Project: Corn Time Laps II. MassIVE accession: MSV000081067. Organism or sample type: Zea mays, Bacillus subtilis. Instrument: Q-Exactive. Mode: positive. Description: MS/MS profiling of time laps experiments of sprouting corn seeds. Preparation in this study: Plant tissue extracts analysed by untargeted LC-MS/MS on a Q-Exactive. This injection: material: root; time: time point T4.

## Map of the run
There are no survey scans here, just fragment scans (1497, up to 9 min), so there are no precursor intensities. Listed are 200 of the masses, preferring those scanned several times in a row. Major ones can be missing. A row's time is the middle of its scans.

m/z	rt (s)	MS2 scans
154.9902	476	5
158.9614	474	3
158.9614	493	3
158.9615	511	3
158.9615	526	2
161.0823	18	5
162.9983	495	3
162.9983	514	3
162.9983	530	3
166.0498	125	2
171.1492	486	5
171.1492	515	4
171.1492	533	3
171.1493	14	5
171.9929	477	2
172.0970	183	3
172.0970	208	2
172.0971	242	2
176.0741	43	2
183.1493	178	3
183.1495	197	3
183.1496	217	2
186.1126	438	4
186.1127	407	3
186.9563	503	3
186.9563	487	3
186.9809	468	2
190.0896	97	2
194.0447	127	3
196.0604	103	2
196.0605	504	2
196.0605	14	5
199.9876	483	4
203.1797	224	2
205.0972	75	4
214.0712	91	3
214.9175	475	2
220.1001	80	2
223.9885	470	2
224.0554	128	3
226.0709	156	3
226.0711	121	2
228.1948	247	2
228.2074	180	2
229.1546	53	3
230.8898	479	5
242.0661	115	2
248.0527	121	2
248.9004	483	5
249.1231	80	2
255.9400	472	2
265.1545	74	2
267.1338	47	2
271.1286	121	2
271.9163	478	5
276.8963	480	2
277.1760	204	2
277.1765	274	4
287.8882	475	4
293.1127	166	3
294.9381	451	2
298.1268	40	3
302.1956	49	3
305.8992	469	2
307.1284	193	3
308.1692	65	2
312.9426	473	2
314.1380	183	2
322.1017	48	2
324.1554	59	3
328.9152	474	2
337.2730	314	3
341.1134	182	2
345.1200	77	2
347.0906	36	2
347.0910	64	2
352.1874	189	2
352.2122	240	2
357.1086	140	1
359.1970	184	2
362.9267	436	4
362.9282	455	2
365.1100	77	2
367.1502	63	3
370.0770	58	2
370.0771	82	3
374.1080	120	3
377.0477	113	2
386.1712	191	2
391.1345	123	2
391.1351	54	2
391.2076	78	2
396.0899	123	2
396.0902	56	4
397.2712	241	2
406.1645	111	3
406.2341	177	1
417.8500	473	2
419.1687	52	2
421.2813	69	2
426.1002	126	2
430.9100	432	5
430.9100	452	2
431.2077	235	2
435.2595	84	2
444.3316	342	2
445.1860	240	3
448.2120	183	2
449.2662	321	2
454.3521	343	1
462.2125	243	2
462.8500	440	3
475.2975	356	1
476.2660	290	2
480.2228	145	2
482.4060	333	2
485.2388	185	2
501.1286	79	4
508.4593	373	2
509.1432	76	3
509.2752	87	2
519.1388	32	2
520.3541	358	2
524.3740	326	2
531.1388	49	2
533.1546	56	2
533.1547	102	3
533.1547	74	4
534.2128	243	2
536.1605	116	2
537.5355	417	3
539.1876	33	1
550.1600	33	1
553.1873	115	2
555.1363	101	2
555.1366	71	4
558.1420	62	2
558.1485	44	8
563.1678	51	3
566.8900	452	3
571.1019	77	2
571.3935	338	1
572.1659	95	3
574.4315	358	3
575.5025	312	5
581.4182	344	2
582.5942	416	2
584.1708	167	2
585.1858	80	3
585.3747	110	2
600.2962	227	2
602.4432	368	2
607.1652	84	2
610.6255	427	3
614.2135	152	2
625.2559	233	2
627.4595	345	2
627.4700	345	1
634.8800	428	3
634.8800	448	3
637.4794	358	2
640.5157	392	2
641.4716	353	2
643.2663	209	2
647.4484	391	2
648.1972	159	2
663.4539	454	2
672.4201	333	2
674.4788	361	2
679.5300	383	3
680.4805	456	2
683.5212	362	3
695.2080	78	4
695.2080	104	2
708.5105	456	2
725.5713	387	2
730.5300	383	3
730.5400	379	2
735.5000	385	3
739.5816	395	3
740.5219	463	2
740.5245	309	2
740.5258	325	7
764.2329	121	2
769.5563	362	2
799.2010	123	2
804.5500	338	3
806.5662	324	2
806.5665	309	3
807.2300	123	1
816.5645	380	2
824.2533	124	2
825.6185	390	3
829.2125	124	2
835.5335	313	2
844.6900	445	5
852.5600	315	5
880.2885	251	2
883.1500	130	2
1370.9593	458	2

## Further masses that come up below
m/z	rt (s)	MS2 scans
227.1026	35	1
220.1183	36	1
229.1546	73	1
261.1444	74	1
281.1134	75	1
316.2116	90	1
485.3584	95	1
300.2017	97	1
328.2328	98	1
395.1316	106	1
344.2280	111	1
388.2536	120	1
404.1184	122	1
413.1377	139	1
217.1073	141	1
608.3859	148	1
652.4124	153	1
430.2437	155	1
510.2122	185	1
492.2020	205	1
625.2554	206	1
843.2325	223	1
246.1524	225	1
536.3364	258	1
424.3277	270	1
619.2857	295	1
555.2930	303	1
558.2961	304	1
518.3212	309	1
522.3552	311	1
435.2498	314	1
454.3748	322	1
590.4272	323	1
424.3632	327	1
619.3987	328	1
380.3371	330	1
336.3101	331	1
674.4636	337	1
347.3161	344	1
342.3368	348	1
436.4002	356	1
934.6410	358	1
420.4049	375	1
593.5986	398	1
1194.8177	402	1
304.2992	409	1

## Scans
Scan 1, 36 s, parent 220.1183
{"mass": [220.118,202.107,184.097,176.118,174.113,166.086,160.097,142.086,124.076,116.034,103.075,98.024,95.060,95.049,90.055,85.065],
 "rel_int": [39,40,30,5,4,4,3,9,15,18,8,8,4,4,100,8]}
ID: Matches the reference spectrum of pantothenic acid. Formula C9H17NO5, ion [M+H]+, structure C(CNC(=O)C(O)C(C)(C)CO)C(=O)O. (Organic oxygen compounds > Organooxygen compounds).
Peaks:
85.065 C5H9O+
90.055 C3H8NO2+
95.049 C6H7O+
98.024 C4H4NO2+
103.075 C5H11O2+ from *C(O)C(C)(C)CO
116.034 C4H6NO3+ from *C(=O)NCCC(=O)O
124.076 C7H10NO+
142.086 C7H12NO2+ (C2H6O3 lost)
160.097 C7H14NO3+ from *CNC(=O)C(O)C(C)(C)CO
166.086 C9H12NO2+ (3 H2O lost)
174.113 C8H16NO3+ (CH2O2 lost)
184.097 C9H14NO3+ (2 H2O lost)
202.107 C9H16NO4+ (H2O lost)
220.118 precursor

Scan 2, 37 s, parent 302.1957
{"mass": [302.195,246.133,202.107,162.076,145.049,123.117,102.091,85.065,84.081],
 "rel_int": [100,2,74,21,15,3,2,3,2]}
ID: [M+H]+ of C15H27NO5, probably CC1(C)CC(O)CC(C)(C)N1CCOC(=O)CCC(=O)O. (p = 0.73).
Candidates for C15H27NO5 [M+H]+, with the chance of each:
CC1(C)CC(O)CC(C)(C)N1CCOC(=O)CCC(=O)O, p=73%
something else, p=27%
Peaks:
85.065 C5H9O+
123.117 C9H15+
145.049 C6H9O4+ from *CCOC(=O)CCC(=O)O
162.076 C6H12NO4+
202.107 C9H16NO4+
302.195 precursor

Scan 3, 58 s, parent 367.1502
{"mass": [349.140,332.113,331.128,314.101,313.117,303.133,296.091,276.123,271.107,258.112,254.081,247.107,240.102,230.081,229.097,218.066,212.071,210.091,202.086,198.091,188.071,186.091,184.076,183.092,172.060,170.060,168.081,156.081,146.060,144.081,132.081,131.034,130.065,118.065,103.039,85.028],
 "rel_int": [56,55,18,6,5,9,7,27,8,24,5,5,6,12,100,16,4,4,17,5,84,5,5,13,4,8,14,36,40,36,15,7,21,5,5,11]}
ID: C17H22N2O7, [M+H]+: 1-beta-D-Glucopyranosyl-L-tryptophan or an isomer (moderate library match). NC(Cc1cn(C2OC(CO)C(O)C(O)C2O)c2ccccc12)C(=O)O.
Peaks:
85.028 C4H5O2+
118.065 C8H8N+
130.065 C9H8N+
132.081 C9H10N+
144.081 C10H10N+
146.060 C9H8NO+
156.081 C11H10N+
168.081 C12H10N+
170.060 C11H8NO+
172.060 C7H10NO4+
183.092 C12H11N2+
184.076 C12H10NO+
186.091 C12H12NO+
188.071 C11H10NO2+
198.091 C13H12NO+
202.086 C12H12NO2+
210.091 C14H12NO+
218.066 C8H12NO6+
229.097 C13H13N2O2+
230.081 C13H12NO3+
240.102 C15H14NO2+
258.112 C15H16NO3+
276.123 C15H18NO4+ (C2H5NO3 lost)
303.133 C16H19N2O4+ (CH2O2 + H2O lost)
314.101 C17H16NO5+ (2 H2O + NH3 lost)
332.113 C17H18NO6+ (H2O + NH3 lost)

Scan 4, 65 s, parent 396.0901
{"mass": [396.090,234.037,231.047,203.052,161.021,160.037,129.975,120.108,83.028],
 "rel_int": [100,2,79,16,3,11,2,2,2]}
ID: [M+Na]+ of C15H19NO10; probably DIMBOA + O-Hex, COc1ccc2c(c1)OC(OC1OC(CO)C(O)C(O)C1O)C(=O)N2O or a near isomer. (p = 0.84). Likely class: Organooxygen compounds.
Peaks:
160.037 C7H7NNaO2+
203.052 C6H12NaO6+
231.047 C7H12NaO7+
396.090 precursor

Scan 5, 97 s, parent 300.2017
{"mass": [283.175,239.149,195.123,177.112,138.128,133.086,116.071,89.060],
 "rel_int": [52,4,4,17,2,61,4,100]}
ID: Hexaethylene glycol, OCCOCCOCCOCCOCCOCCO; C12H26O7, [M+NH4]+. No standard was run. (p = 0.95). Likely class: Organooxygen compounds.
Candidates for C12H26O7 [M+NH4]+, with the chance of each:
Hexaethylene glycol, OCCOCCOCCOCCOCCOCCO, p=95%
something else, p=5%
Peaks:
89.060 C4H9O2+ from *CCOCCO
133.086 C6H13O3+ from *CCOCCOCCO
283.175 C12H27O7+ (NH3 lost)

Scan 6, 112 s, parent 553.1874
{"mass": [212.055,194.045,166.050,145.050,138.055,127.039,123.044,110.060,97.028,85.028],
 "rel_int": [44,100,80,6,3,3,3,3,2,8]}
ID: Tentatively DIBOA dihexose, COc1ccc2c(c1)OC(OC1OC(CO)C(O)C(OC3OC(CO)C(O)C(O)C3O)C1O)C(=O)N2O or a related isomer (C21H29NO15, [M+NH4]+). (p = 0.53). Likely class: Benzoxazines.
Candidates for C21H29NO15 [M+NH4]+, with the chance of each:
DIBOA dihexose, COc1ccc2c(c1)OC(OC1OC(CO)C(O)C(OC3OC(CO)C(O)C(O)C3O)C1O)C(=O)N2O, p=26%
COc1ccc2c(c1)OC(OC1OC(CO)C(O)C(O)C1O)C(=O)N2OC1OC(CO)C(O)C(O)C1O, p=13%
COc1ccc2c(c1)OC(OC1OC(COC3OC(CO)C(O)C(O)C3O)C(O)C(O)C1O)C(=O)N2O (in silico), p=5%
COc1ccc2c(c1)OC(OC1OC(CO)C(OC3OC(CO)C(O)C(O)C3O)C(O)C1O)C(=O)N2O (in silico), p=3%
DIMBOA + O-Hex-Hex, COc1ccc2c(c1)OC(OC1OC(CO)C(O)C(O)C1OC1OC(CO)C(O)C(O)C1O)C(=O)N2O (in silico), p=3%
something else, p=50%
Peaks:
85.028 C4H5O2+
145.050 C6H9O4+
166.050 C8H8NO3+
194.045 C9H8NO4+
212.055 C9H10NO5+

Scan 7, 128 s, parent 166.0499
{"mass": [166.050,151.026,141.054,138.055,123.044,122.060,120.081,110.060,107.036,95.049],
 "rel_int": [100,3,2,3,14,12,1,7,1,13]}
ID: Formula C8H7NO3, ion [M+H]+. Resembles Coixol (COc1ccc2[nH]c(=O)oc2c1) but not peak for peak; possibly an isomer. (Organoheterocyclic compounds / Benzoxazoles).
Peaks:
95.049 C6H7O+ (C2HNO2 lost)
110.060 C6H8NO+ (C2O2 lost)
122.060 C7H8NO+ (CO2 lost)
123.044 C7H7O2+ (HNCO lost)
138.055 C7H8NO2+ (CO lost)
151.026 C7H5NO3+•
166.050 precursor

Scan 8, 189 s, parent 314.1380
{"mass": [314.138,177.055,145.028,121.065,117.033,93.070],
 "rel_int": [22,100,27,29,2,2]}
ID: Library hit: feruloyltyramine; C18H19NO4; [M+H]+; c1cc(O)ccc1CCNC(=O)C=Cc1ccc(O)c(OC)c1.
Peaks:
93.070 C7H9+
117.033 C8H5O+
121.065 C8H9O+ from *CCc1ccc(O)cc1
145.028 C9H5O2+
177.055 C10H9O3+ feruloyl acylium
314.138 precursor

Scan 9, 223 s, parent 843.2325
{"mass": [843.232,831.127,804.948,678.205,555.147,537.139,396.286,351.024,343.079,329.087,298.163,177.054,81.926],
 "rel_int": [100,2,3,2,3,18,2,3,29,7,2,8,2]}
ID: Smiglaside C (Not validated), COc1cc(C=CC(=O)OCC2OC(CO)(OC3OC(COC(C)=O)C(OC(C)=O)C(O)C3OC(C)=O)C(OC(=O)C=Cc3ccc(O)c(OC)c3)C2O)ccc1O or a close isomer (C38H44O20, [M+Na]+). (p = 0.92).
Candidates for C38H44O20 [M+Na]+, with the chance of each:
Smiglaside C (Not validated), COc1cc(C=CC(=O)OCC2OC(CO)(OC3OC(COC(C)=O)C(OC(C)=O)C(O)C3OC(C)=O)C(OC(=O)C=Cc3ccc(O)c(OC)c3)C2O)ccc1O, p=41%
COc1cc(C=CC(=O)OCC2OC(COC(C)=O)(OC3OC(COC(C)=O)C(O)C(O)C3OC(C)=O)C(OC(=O)C=Cc3ccc(O)c(OC)c3)C2O)ccc1O, p=4%
something else, p=55%
Peaks:
177.054 C10H9O3+
329.087 C14H17O9+
343.079 C16H16NaO7+
843.232 precursor

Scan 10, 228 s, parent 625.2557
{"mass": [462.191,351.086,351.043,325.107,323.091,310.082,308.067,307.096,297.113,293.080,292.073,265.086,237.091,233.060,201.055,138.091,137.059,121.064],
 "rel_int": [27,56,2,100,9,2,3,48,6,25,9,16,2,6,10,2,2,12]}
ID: [M+H]+ of C36H36N2O8; probably Grossamide or its isomer, COc1cc(C2Oc3c(OC)cc(C=CC(=O)NCCc4ccc(O)cc4)cc3C2C(=O)NCCc2ccc(O)cc2)ccc1O or a near isomer. (p = 0.84). Likely class: 2-arylbenzofuran flavonoids.
Candidates for C36H36N2O8 [M+H]+, with the chance of each:
Grossamide or its isomer, COc1cc(C2Oc3c(OC)cc(C=CC(=O)NCCc4ccc(O)cc4)cc3C2C(=O)NCCc2ccc(O)cc2)ccc1O, p=36%
COc1cc(C=C(C(=O)NCCc2ccc(O)cc2)C(=Cc2ccc(O)c(OC)c2)C(=O)NCCc2ccc(O)cc2)ccc1O, p=5%
COc1cc(O)cc(C2Oc3c(OC)cc(C=CC(=O)NCCc4ccc(O)cc4)cc3C2C(=O)NCCc2ccc(O)cc2)c1, p=3%
something else, p=56%
Peaks:
121.064 C8H9O+
201.055 C12H9O3+
233.060 C16H9O2+
265.086 C17H13O3+
293.080 C18H13O4+
297.113 C18H17O4+
307.096 C19H15O4+
323.091 C19H15O5+
325.107 C19H17O5+
351.086 C20H15O6+
462.191 C27H28NO6+

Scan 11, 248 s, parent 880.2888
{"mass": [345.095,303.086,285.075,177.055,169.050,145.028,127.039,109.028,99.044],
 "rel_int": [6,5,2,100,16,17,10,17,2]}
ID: Tentatively COc1cc(C=CC(=O)OCC2OC(COC(C)=O)(OC3OC(COC(C)=O)C(O)C(OC(C)=O)C3OC(C)=O)C(OC(=O)C=Cc3ccc(O)c(OC)c3)C2O)ccc1O or a related isomer (C40H46O21, [M+NH4]+). (p = 0.53). Likely class: Carboxylic acids and derivatives.
Peaks:
109.028 C6H5O2+
127.039 C6H7O3+
145.028 C9H5O2+
169.050 C8H9O4+
177.055 C10H9O3+
303.086 C16H15O6+
345.095 C18H17O7+

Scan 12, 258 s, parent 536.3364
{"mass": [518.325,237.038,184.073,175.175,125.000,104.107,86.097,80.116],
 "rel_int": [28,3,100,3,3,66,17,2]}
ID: A weak lead: LPC 18:2;O, C26H50NO8P, [M+H]+. (p = 0.95).
Peaks:
86.097 C5H12N+
104.107 C5H14NO+
184.073 C5H15NO4P+
518.325 C26H49NO7P+ (H2O lost)

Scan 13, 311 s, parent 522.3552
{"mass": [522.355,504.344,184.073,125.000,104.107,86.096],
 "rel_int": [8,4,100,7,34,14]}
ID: lysophosphatidylcholine; LPC 18:1; C26H52NO7P; [M+H]+.
Peaks:
86.096 C5H12N+
104.107 C5H14NO+
125.000 C2H6O4P+
184.073 C5H15NO4P+
522.355 precursor

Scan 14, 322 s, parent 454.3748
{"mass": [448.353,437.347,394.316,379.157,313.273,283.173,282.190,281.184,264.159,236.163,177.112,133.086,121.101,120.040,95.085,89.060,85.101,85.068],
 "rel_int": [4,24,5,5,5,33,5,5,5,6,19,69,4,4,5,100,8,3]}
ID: Tentatively CCCCCCCCCCCOCCOCCOCCOCCOCCOCCO or a related isomer (C23H48O7, [M+NH4]+). (p = 0.63). Likely class: Organooxygen compounds.
Peaks:
85.101 C6H13+
89.060 C4H9O2+
95.085 C7H11+
121.101 C9H13+
133.086 C6H13O3+
177.112 C8H17O4+
236.163 C14H22NO2+
282.190 C12H28NO6+
394.316 C20H44NO6+ (C3H8O lost)
437.347 C23H49O7+ (NH3 lost)

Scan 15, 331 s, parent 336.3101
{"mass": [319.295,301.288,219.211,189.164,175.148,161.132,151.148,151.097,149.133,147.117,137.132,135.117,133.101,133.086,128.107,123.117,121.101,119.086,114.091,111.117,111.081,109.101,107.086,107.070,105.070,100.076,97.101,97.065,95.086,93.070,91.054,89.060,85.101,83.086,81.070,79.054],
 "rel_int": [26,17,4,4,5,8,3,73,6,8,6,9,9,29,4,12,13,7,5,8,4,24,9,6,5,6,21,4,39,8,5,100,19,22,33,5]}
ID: [M+NH4]+ of C18H38O4; probably Triethylene Glycol Monododecyl Ether, CCCCCCCCCCCCOCCOCCOCCO or a near isomer. (p = 0.78).
Peaks:
79.054 C6H7+
81.070 C6H9+
83.086 C6H11+
85.101 C6H13+
91.054 C7H7+
93.070 C7H9+
95.086 C7H11+
97.065 C6H9O+
97.101 C7H13+
105.070 C8H9+
107.070 C4H11O3+
107.086 C8H11+
109.101 C8H13+
111.117 C8H15+
119.086 C9H11+
121.101 C9H13+
123.117 C9H15+
133.101 C10H13+
135.117 C10H15+
137.132 C10H17+
147.117 C11H15+
149.133 C11H17+
151.097 C6H15O4+
161.132 C12H17+
175.148 C13H19+

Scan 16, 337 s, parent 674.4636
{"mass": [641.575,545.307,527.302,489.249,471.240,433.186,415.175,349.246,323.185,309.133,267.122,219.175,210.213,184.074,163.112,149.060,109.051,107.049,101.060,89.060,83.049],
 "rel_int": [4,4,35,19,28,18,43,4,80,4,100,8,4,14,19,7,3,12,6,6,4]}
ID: [M+NH4]+ of C39H60O8, probably CC(C)(C)c1cc(CCC(=O)OCC(CO)(CO)COC(=O)CCc2cc(C(C)(C)C)c(O)c(C(C)(C)C)c2)cc(C(C)(C)C)c1O. (p = 0.76). Likely class: Benzene and substituted derivatives.
Candidates for C39H60O8 [M+NH4]+, with the chance of each:
CC(C)(C)c1cc(CCC(=O)OCC(CO)(CO)COC(=O)CCc2cc(C(C)(C)C)c(O)c(C(C)(C)C)c2)cc(C(C)(C)C)c1O, p=76%
something else, p=24%
Peaks:
101.060 C5H9O2+
107.049 C7H7O+ hydroxybenzyl
149.060 C9H9O2+
163.112 C11H15O+
219.175 C15H23O+ from *Cc1cc(C(C)(C)C)c(O)c(C(C)(C)C)c1
267.122 C14H19O5+
309.133 C16H21O6+
323.185 C18H27O5+
433.186 C23H29O8+
489.249 C27H37O8+

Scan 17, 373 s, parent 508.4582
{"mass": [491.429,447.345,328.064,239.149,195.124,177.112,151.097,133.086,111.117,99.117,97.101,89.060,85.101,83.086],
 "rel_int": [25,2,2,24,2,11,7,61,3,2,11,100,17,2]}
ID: Tentatively 2-[2-[2-[2-(2-octadecoxyethoxy)ethoxy]ethoxy]ethoxy]ethanol, CCCCCCCCCCCCCCCCCCOCCOCCOCCOCCOCCO or a related isomer (C28H58O6, [M+NH4]+). (p = 0.60). Likely class: Organooxygen compounds.
Peaks:
85.101 C6H13+
97.101 C7H13+
151.097 C6H15O4+
239.149 C10H23O6+
491.429 C28H59O6+ (NH3 lost)

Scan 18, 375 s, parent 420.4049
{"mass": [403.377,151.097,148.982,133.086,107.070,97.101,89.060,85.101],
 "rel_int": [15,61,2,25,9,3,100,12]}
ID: Tentatively 2-[2-(2-octadecoxyethoxy)ethoxy]ethanol, CCCCCCCCCCCCCCCCCCOCCOCCOCCO or a related isomer (C24H50O4, [M+NH4]+). (p = 0.66). Likely class: Organooxygen compounds.
Peaks:
85.101 C6H13+
107.070 C4H11O3+
151.097 C6H15O4+
403.377 C24H51O4+ (NH3 lost)

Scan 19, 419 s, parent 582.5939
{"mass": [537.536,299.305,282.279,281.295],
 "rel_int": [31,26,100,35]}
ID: Tentatively N-[2-(hexadecanoylamino)ethyl]octadecanamide, CCCCCCCCCCCCCCCCCC(=O)NCCNC(=O)CCCCCCCCCCCCCCC or a related isomer (C36H72N2O2, [M+NH4]+). (p = 0.65).
Peaks:
281.295 C18H37N2+
282.279 C18H36NO+
299.305 C18H39N2O+
537.536 C34H69N2O2+ (C2H7N lost)

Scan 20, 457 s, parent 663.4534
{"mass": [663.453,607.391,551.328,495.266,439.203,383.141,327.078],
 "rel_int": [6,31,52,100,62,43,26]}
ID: C42H63O4P, seen as [M+H]+. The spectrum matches Tris(2,4-di-tert-butylphenyl)phosphate, c1cc(C(C)(C)C)cc(C(C)(C)C)c1OP(=O)(Oc1ccc(C(C)(C)C)cc1C(C)(C)C)Oc1ccc(C(C)(C)C)cc1C(C)(C)C (MSI level 2).
Peaks:
383.141 C22H24O4P+
439.203 C26H32O4P+
495.266 C30H40O4P+
551.328 C34H48O4P+
607.391 C38H56O4P+ (C4H8 lost)
663.453 precursor

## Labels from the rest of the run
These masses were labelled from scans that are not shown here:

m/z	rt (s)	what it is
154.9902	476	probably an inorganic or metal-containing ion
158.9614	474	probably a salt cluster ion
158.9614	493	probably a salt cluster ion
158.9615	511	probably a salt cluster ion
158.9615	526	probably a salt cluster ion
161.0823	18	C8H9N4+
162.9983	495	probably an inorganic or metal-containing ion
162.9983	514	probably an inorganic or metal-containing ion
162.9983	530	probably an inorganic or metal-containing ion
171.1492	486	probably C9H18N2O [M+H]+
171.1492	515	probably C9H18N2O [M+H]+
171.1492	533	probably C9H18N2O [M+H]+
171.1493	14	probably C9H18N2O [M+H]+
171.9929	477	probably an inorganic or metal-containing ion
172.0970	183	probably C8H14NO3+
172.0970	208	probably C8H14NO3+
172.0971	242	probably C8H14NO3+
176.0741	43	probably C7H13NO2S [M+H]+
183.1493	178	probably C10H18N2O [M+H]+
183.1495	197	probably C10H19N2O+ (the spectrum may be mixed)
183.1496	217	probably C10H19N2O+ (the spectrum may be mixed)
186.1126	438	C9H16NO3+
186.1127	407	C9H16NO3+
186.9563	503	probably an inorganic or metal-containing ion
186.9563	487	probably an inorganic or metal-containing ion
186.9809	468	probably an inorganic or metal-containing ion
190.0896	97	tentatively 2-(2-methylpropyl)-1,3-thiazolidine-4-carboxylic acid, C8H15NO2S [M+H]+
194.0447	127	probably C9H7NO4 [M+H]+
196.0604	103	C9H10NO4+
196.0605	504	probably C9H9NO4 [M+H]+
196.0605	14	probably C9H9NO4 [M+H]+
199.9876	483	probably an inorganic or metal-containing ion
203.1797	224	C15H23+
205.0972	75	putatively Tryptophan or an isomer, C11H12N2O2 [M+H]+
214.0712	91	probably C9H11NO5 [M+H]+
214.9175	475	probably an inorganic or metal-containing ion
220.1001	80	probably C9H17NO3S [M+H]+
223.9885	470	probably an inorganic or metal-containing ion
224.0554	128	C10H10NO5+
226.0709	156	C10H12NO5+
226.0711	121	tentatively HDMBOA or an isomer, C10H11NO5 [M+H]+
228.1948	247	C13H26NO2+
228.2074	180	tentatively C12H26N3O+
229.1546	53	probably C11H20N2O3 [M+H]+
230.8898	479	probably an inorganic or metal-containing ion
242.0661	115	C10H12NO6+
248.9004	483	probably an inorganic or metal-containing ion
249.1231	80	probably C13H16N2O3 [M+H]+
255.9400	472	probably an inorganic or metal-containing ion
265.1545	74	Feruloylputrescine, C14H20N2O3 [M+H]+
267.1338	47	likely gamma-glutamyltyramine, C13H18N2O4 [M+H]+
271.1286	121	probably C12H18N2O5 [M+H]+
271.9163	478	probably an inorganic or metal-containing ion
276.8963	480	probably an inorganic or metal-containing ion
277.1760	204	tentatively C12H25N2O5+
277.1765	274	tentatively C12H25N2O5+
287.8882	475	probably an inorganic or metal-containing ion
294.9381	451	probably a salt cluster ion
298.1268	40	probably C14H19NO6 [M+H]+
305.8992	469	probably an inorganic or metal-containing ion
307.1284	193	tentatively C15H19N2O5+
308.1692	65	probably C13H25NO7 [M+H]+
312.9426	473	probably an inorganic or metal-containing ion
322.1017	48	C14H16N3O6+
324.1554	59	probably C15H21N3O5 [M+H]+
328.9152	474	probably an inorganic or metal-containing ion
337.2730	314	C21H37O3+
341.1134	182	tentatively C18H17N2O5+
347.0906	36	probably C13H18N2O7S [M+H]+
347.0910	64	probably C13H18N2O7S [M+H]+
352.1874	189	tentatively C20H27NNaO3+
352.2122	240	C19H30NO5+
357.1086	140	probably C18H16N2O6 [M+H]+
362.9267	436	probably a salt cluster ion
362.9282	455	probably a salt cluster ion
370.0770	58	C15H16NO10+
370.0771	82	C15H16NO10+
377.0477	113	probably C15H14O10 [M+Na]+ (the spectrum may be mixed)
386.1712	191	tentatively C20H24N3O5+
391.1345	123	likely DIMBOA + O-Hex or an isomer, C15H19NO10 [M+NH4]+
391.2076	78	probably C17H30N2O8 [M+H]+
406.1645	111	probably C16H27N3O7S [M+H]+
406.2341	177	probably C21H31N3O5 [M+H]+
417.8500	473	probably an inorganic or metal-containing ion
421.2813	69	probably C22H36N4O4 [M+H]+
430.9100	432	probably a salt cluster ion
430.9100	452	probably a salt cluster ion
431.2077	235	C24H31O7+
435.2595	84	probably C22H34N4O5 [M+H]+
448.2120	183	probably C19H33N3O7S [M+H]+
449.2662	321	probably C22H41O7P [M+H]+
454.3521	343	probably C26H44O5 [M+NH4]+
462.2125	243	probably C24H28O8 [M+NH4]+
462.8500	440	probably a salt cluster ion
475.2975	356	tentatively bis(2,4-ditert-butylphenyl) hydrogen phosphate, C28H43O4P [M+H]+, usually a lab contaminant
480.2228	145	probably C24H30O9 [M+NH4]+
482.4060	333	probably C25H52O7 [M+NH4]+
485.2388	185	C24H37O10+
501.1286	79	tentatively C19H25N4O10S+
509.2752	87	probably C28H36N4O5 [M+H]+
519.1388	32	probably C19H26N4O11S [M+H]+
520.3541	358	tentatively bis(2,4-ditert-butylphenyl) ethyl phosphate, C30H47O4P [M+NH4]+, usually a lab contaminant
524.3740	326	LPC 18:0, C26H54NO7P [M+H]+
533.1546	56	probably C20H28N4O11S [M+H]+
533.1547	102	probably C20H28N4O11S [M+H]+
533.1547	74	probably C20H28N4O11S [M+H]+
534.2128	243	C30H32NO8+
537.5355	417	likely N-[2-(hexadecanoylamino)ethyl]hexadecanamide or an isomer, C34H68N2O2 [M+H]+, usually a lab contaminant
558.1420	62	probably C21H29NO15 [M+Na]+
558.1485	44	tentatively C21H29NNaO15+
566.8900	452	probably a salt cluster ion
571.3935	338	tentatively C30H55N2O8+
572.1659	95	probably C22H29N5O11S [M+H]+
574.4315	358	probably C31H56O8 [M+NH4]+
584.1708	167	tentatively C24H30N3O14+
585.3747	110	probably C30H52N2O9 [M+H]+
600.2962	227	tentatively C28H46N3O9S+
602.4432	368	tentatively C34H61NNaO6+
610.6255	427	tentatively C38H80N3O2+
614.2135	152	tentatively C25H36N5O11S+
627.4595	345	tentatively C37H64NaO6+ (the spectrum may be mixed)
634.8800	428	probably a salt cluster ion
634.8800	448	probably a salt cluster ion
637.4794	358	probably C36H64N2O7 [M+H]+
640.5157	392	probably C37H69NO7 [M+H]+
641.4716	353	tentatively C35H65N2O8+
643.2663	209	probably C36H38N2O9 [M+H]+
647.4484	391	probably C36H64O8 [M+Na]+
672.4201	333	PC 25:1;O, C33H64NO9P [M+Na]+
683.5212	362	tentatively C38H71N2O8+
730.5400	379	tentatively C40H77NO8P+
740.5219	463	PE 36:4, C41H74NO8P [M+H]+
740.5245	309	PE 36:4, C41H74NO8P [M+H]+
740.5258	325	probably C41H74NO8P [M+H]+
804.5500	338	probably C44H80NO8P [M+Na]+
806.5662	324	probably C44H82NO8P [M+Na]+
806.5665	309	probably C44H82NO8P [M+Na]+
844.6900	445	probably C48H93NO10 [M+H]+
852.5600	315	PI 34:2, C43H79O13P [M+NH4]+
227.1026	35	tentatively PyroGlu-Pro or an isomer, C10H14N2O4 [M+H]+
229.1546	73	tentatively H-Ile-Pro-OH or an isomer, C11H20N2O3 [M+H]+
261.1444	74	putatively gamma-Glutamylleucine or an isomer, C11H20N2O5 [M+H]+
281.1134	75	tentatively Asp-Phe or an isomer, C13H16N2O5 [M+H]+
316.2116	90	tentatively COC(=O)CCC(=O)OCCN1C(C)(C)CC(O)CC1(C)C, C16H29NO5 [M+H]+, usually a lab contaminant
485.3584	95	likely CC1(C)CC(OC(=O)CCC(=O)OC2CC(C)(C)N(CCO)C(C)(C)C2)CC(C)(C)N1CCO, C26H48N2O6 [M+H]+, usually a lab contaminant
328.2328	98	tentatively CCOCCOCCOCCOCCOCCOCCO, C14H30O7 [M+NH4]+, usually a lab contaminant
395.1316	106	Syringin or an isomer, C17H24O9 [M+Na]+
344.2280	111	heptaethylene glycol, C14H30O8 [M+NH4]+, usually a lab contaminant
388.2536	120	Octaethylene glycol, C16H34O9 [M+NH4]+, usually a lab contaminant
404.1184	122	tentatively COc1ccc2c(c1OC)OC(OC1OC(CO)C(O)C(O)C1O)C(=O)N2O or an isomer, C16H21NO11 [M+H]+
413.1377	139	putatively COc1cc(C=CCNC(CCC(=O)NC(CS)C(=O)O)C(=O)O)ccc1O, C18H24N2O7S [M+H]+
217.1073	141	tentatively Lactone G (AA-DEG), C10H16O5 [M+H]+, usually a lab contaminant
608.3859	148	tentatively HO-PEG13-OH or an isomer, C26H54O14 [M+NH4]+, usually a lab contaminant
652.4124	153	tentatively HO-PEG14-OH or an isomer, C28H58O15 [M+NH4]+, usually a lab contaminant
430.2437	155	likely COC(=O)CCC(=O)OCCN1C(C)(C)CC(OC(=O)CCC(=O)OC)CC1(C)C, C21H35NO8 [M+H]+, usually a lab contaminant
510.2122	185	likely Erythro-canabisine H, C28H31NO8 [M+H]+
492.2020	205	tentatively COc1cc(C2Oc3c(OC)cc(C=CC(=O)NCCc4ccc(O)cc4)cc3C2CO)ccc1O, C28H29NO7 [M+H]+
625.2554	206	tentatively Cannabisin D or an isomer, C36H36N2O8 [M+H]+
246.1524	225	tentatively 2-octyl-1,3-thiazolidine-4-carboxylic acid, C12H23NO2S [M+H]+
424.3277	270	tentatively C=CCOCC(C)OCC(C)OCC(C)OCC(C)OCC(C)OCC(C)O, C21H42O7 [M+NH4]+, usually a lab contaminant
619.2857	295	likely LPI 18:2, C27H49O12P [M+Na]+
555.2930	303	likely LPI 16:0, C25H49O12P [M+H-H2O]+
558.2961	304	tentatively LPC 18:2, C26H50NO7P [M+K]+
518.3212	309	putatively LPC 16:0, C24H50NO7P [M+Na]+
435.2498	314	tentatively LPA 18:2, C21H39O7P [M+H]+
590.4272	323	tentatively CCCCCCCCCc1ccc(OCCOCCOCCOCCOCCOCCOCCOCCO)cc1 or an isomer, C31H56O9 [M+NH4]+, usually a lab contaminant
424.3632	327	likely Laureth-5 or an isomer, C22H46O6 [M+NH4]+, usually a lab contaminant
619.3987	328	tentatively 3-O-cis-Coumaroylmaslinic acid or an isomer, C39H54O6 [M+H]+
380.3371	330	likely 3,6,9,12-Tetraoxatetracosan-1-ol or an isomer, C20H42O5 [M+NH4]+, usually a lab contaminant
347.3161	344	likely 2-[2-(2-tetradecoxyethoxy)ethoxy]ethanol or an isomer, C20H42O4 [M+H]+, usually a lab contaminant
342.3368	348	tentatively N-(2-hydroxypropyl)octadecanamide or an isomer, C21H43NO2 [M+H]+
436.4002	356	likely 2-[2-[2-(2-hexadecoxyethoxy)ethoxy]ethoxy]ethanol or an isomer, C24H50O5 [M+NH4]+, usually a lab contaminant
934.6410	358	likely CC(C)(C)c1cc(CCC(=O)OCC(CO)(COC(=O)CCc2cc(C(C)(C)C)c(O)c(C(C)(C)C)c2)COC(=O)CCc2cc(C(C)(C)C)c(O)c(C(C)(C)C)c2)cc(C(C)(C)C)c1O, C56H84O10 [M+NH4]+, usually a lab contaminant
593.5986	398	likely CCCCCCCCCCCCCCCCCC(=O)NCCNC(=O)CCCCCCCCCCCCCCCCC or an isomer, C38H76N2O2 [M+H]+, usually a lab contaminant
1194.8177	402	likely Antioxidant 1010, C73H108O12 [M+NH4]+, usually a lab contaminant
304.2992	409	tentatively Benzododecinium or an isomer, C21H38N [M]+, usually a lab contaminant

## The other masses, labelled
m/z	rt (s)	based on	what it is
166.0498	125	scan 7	tentatively Coixol or an isomer, C8H7NO3 [M+H]+
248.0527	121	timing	probably [M+Na]+ of the molecule that gives 226.0711 (tentatively HDMBOA or an isomer)
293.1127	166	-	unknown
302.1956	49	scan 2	likely CC1(C)CC(O)CC(C)(C)N1CCOC(=O)CCC(=O)O, C15H27NO5 [M+H]+, usually a lab contaminant
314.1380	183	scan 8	putatively feruloyltyramine, C18H19NO4 [M+H]+
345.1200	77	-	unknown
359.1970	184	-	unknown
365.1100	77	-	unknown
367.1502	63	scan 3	tentatively 1-beta-D-Glucopyranosyl-L-tryptophan or an isomer, C17H22N2O7 [M+H]+
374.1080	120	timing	probably [M+H]+ of the molecule that gives 391.1345 (likely DIMBOA + O-Hex or an isomer)
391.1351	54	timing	probably [M+NH4]+ of the molecule that gives 396.0902 (likely DIMBOA + O-Hex or an isomer)
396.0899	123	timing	probably [M+Na]+ of the molecule that gives 391.1345 (likely DIMBOA + O-Hex or an isomer)
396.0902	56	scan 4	likely DIMBOA + O-Hex or an isomer, C15H19NO10 [M+Na]+
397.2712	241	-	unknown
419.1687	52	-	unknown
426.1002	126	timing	probably [M+Na]+ of the molecule that gives 404.1184 (C16H21NO11)
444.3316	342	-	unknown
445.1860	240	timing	probably [M+H]+ of the molecule that gives 462.2125 (C24H28O8)
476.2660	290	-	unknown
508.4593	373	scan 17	tentatively 2-[2-[2-[2-(2-octadecoxyethoxy)ethoxy]ethoxy]ethoxy]ethanol or an isomer, C28H58O6 [M+NH4]+, usually a lab contaminant
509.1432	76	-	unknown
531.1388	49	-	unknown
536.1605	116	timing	probably [M+H]+ of the molecule that gives 553.1873 (tentatively DIBOA dihexose or an isomer)
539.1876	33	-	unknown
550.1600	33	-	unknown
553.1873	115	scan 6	tentatively DIBOA dihexose or an isomer, C21H29NO15 [M+NH4]+
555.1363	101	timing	probably [M+Na]+ of the molecule that gives 533.1547 (C20H28N4O11S)
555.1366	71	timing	probably [M+Na]+ of the molecule that gives 533.1547 (C20H28N4O11S)
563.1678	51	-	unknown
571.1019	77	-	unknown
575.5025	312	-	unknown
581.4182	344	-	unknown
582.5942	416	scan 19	tentatively N-[2-(hexadecanoylamino)ethyl]octadecanamide or an isomer, C36H72N2O2 [M+NH4]+, usually a lab contaminant
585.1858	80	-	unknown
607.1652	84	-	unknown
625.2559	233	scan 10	likely Grossamide or its isomer, C36H36N2O8 [M+H]+
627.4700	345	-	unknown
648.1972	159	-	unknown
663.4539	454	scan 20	putatively Tris(2,4-di-tert-butylphenyl)phosphate, C42H63O4P [M+H]+, usually a lab contaminant
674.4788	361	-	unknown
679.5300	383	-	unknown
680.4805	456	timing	probably [M+NH4]+ of the molecule that gives 663.4539 (putatively Tris(2,4-di-tert-butylphenyl)phosphate), usually a lab contaminant
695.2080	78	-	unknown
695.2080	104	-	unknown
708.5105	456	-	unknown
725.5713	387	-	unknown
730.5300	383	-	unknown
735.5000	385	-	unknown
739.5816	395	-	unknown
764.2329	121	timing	probably [2M+NH4]+ of the molecule that gives 391.1345 (likely DIMBOA + O-Hex or an isomer)
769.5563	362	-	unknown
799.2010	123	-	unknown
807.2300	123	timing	probably [2M+H]+ of the molecule that gives 404.1184 (C16H21NO11)
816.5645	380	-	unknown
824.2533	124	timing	probably [2M+NH4]+ of the molecule that gives 404.1184 (C16H21NO11)
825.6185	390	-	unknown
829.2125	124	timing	probably [2M+Na]+ of the molecule that gives 404.1184 (C16H21NO11)
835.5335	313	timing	probably [M+H]+ of the molecule that gives 852.5600 (PI 34:2)
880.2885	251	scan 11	tentatively COc1cc(C=CC(=O)OCC2OC(COC(C)=O)(OC3OC(COC(C)=O)C(O)C(OC(C)=O)C3OC(C)=O)C(OC(=O)C=Cc3ccc(O)c(OC)c3)C2O)ccc1O or an isomer, C40H46O21 [M+NH4]+
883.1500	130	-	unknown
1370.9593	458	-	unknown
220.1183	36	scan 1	putatively pantothenic acid, C9H17NO5 [M+H]+
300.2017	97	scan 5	Hexaethylene glycol, C12H26O7 [M+NH4]+, usually a lab contaminant
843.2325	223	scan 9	Smiglaside C (Not validated) or an isomer, C38H44O20 [M+Na]+
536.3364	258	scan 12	tentatively LPC 18:2;O, C26H50NO8P [M+H]+
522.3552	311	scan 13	LPC 18:1, C26H52NO7P [M+H]+
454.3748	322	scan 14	tentatively CCCCCCCCCCCOCCOCCOCCOCCOCCOCCO or an isomer, C23H48O7 [M+NH4]+, usually a lab contaminant
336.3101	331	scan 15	likely Triethylene Glycol Monododecyl Ether or an isomer, C18H38O4 [M+NH4]+, usually a lab contaminant
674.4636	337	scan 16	likely CC(C)(C)c1cc(CCC(=O)OCC(CO)(CO)COC(=O)CCc2cc(C(C)(C)C)c(O)c(C(C)(C)C)c2)cc(C(C)(C)C)c1O, C39H60O8 [M+NH4]+, usually a lab contaminant
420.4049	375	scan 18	tentatively 2-[2-(2-octadecoxyethoxy)ethoxy]ethanol or an isomer, C24H50O4 [M+NH4]+, usually a lab contaminant

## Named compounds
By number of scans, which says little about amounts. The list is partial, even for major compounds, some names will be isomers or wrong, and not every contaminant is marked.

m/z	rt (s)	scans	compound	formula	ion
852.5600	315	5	PI 34:2	C43H79O13P	[M+NH4]+
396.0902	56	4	likely DIMBOA + O-Hex or an isomer	C15H19NO10	[M+Na]+
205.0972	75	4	putatively Tryptophan or an isomer	C11H12N2O2	[M+H]+
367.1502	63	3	tentatively 1-beta-D-Glucopyranosyl-L-tryptophan or an isomer	C17H22N2O7	[M+H]+
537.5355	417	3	likely N-[2-(hexadecanoylamino)ethyl]hexadecanamide or an isomer, usually a lab contaminant	C34H68N2O2	[M+H]+
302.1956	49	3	likely CC1(C)CC(O)CC(C)(C)N1CCOC(=O)CCC(=O)O, usually a lab contaminant	C15H27NO5	[M+H]+
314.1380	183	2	putatively feruloyltyramine	C18H19NO4	[M+H]+
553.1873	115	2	tentatively DIBOA dihexose or an isomer	C21H29NO15	[M+NH4]+
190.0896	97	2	tentatively 2-(2-methylpropyl)-1,3-thiazolidine-4-carboxylic acid	C8H15NO2S	[M+H]+
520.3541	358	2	tentatively bis(2,4-ditert-butylphenyl) ethyl phosphate, usually a lab contaminant	C30H47O4P	[M+NH4]+
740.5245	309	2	PE 36:4	C41H74NO8P	[M+H]+
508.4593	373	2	tentatively 2-[2-[2-[2-(2-octadecoxyethoxy)ethoxy]ethoxy]ethoxy]ethanol or an isomer, usually a lab contaminant	C28H58O6	[M+NH4]+
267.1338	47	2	likely gamma-glutamyltyramine	C13H18N2O4	[M+H]+
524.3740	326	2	LPC 18:0	C26H54NO7P	[M+H]+
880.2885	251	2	tentatively COc1cc(C=CC(=O)OCC2OC(COC(C)=O)(OC3OC(COC(C)=O)C(O)C(OC(C)=O)C3OC(C)=O)C(OC(=O)C=Cc3ccc(O)c(OC)c3)C2O)ccc1O or an isomer	C40H46O21	[M+NH4]+
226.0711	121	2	tentatively HDMBOA or an isomer	C10H11NO5	[M+H]+
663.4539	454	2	putatively Tris(2,4-di-tert-butylphenyl)phosphate, usually a lab contaminant	C42H63O4P	[M+H]+
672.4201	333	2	PC 25:1;O	C33H64NO9P	[M+Na]+
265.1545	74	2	Feruloylputrescine	C14H20N2O3	[M+H]+
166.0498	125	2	tentatively Coixol or an isomer	C8H7NO3	[M+H]+
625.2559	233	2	likely Grossamide or its isomer	C36H36N2O8	[M+H]+
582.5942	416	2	tentatively N-[2-(hexadecanoylamino)ethyl]octadecanamide or an isomer, usually a lab contaminant	C36H72N2O2	[M+NH4]+
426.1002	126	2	tentatively COc1ccc2c(c1OC)OC(OC1OC(CO)C(O)C(O)C1O)C(=O)N2O or an isomer	C16H21NO11	probably [M+Na]+
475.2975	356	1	tentatively bis(2,4-ditert-butylphenyl) hydrogen phosphate, usually a lab contaminant	C28H43O4P	[M+H]+
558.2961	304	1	tentatively LPC 18:2	C26H50NO7P	[M+K]+
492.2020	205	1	tentatively COc1cc(C2Oc3c(OC)cc(C=CC(=O)NCCc4ccc(O)cc4)cc3C2CO)ccc1O	C28H29NO7	[M+H]+
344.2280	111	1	heptaethylene glycol, usually a lab contaminant	C14H30O8	[M+NH4]+
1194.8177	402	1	likely Antioxidant 1010, usually a lab contaminant	C73H108O12	[M+NH4]+
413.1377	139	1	putatively COc1cc(C=CCNC(CCC(=O)NC(CS)C(=O)O)C(=O)O)ccc1O	C18H24N2O7S	[M+H]+
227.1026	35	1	tentatively PyroGlu-Pro or an isomer	C10H14N2O4	[M+H]+
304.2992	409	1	tentatively Benzododecinium or an isomer, usually a lab contaminant	C21H38N	[M]+
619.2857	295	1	likely LPI 18:2	C27H49O12P	[M+Na]+
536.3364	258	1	tentatively LPC 18:2;O	C26H50NO8P	[M+H]+
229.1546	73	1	tentatively H-Ile-Pro-OH or an isomer	C11H20N2O3	[M+H]+
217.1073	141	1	tentatively Lactone G (AA-DEG), usually a lab contaminant	C10H16O5	[M+H]+
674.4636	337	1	likely CC(C)(C)c1cc(CCC(=O)OCC(CO)(CO)COC(=O)CCc2cc(C(C)(C)C)c(O)c(C(C)(C)C)c2)cc(C(C)(C)C)c1O, usually a lab contaminant	C39H60O8	[M+NH4]+
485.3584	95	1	likely CC1(C)CC(OC(=O)CCC(=O)OC2CC(C)(C)N(CCO)C(C)(C)C2)CC(C)(C)N1CCO, usually a lab contaminant	C26H48N2O6	[M+H]+
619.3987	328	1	tentatively 3-O-cis-Coumaroylmaslinic acid or an isomer	C39H54O6	[M+H]+
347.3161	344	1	likely 2-[2-(2-tetradecoxyethoxy)ethoxy]ethanol or an isomer, usually a lab contaminant	C20H42O4	[M+H]+
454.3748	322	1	tentatively CCCCCCCCCCCOCCOCCOCCOCCOCCOCCO or an isomer, usually a lab contaminant	C23H48O7	[M+NH4]+
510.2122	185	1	likely Erythro-canabisine H	C28H31NO8	[M+H]+
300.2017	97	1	Hexaethylene glycol, usually a lab contaminant	C12H26O7	[M+NH4]+
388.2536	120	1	Octaethylene glycol, usually a lab contaminant	C16H34O9	[M+NH4]+
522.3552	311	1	LPC 18:1	C26H52NO7P	[M+H]+
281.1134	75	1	tentatively Asp-Phe or an isomer	C13H16N2O5	[M+H]+
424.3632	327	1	likely Laureth-5 or an isomer, usually a lab contaminant	C22H46O6	[M+NH4]+
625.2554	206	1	tentatively Cannabisin D or an isomer	C36H36N2O8	[M+H]+
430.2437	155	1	likely COC(=O)CCC(=O)OCCN1C(C)(C)CC(OC(=O)CCC(=O)OC)CC1(C)C, usually a lab contaminant	C21H35NO8	[M+H]+
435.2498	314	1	tentatively LPA 18:2	C21H39O7P	[M+H]+
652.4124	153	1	tentatively HO-PEG14-OH or an isomer, usually a lab contaminant	C28H58O15	[M+NH4]+
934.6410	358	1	likely CC(C)(C)c1cc(CCC(=O)OCC(CO)(COC(=O)CCc2cc(C(C)(C)C)c(O)c(C(C)(C)C)c2)COC(=O)CCc2cc(C(C)(C)C)c(O)c(C(C)(C)C)c2)cc(C(C)(C)C)c1O, usually a lab contaminant	C56H84O10	[M+NH4]+
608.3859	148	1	tentatively HO-PEG13-OH or an isomer, usually a lab contaminant	C26H54O14	[M+NH4]+
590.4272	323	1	tentatively CCCCCCCCCc1ccc(OCCOCCOCCOCCOCCOCCOCCOCCO)cc1 or an isomer, usually a lab contaminant	C31H56O9	[M+NH4]+
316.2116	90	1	tentatively COC(=O)CCC(=O)OCCN1C(C)(C)CC(O)CC1(C)C, usually a lab contaminant	C16H29NO5	[M+H]+
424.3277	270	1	tentatively C=CCOCC(C)OCC(C)OCC(C)OCC(C)OCC(C)OCC(C)O, usually a lab contaminant	C21H42O7	[M+NH4]+
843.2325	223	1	Smiglaside C (Not validated) or an isomer	C38H44O20	[M+Na]+
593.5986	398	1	likely CCCCCCCCCCCCCCCCCC(=O)NCCNC(=O)CCCCCCCCCCCCCCCCC or an isomer, usually a lab contaminant	C38H76N2O2	[M+H]+
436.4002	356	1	likely 2-[2-[2-(2-hexadecoxyethoxy)ethoxy]ethoxy]ethanol or an isomer, usually a lab contaminant	C24H50O5	[M+NH4]+
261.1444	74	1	putatively gamma-Glutamylleucine or an isomer	C11H20N2O5	[M+H]+
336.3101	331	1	likely Triethylene Glycol Monododecyl Ether or an isomer, usually a lab contaminant	C18H38O4	[M+NH4]+
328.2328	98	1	tentatively CCOCCOCCOCCOCCOCCOCCO, usually a lab contaminant	C14H30O7	[M+NH4]+
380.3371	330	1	likely 3,6,9,12-Tetraoxatetracosan-1-ol or an isomer, usually a lab contaminant	C20H42O5	[M+NH4]+
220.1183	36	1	putatively pantothenic acid	C9H17NO5	[M+H]+
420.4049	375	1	tentatively 2-[2-(2-octadecoxyethoxy)ethoxy]ethanol or an isomer, usually a lab contaminant	C24H50O4	[M+NH4]+
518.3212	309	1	putatively LPC 16:0	C24H50NO7P	[M+Na]+
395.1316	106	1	Syringin or an isomer	C17H24O9	[M+Na]+
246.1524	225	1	tentatively 2-octyl-1,3-thiazolidine-4-carboxylic acid	C12H23NO2S	[M+H]+
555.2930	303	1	likely LPI 16:0	C25H49O12P	[M+H-H2O]+
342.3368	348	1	tentatively N-(2-hydroxypropyl)octadecanamide or an isomer	C21H43NO2	[M+H]+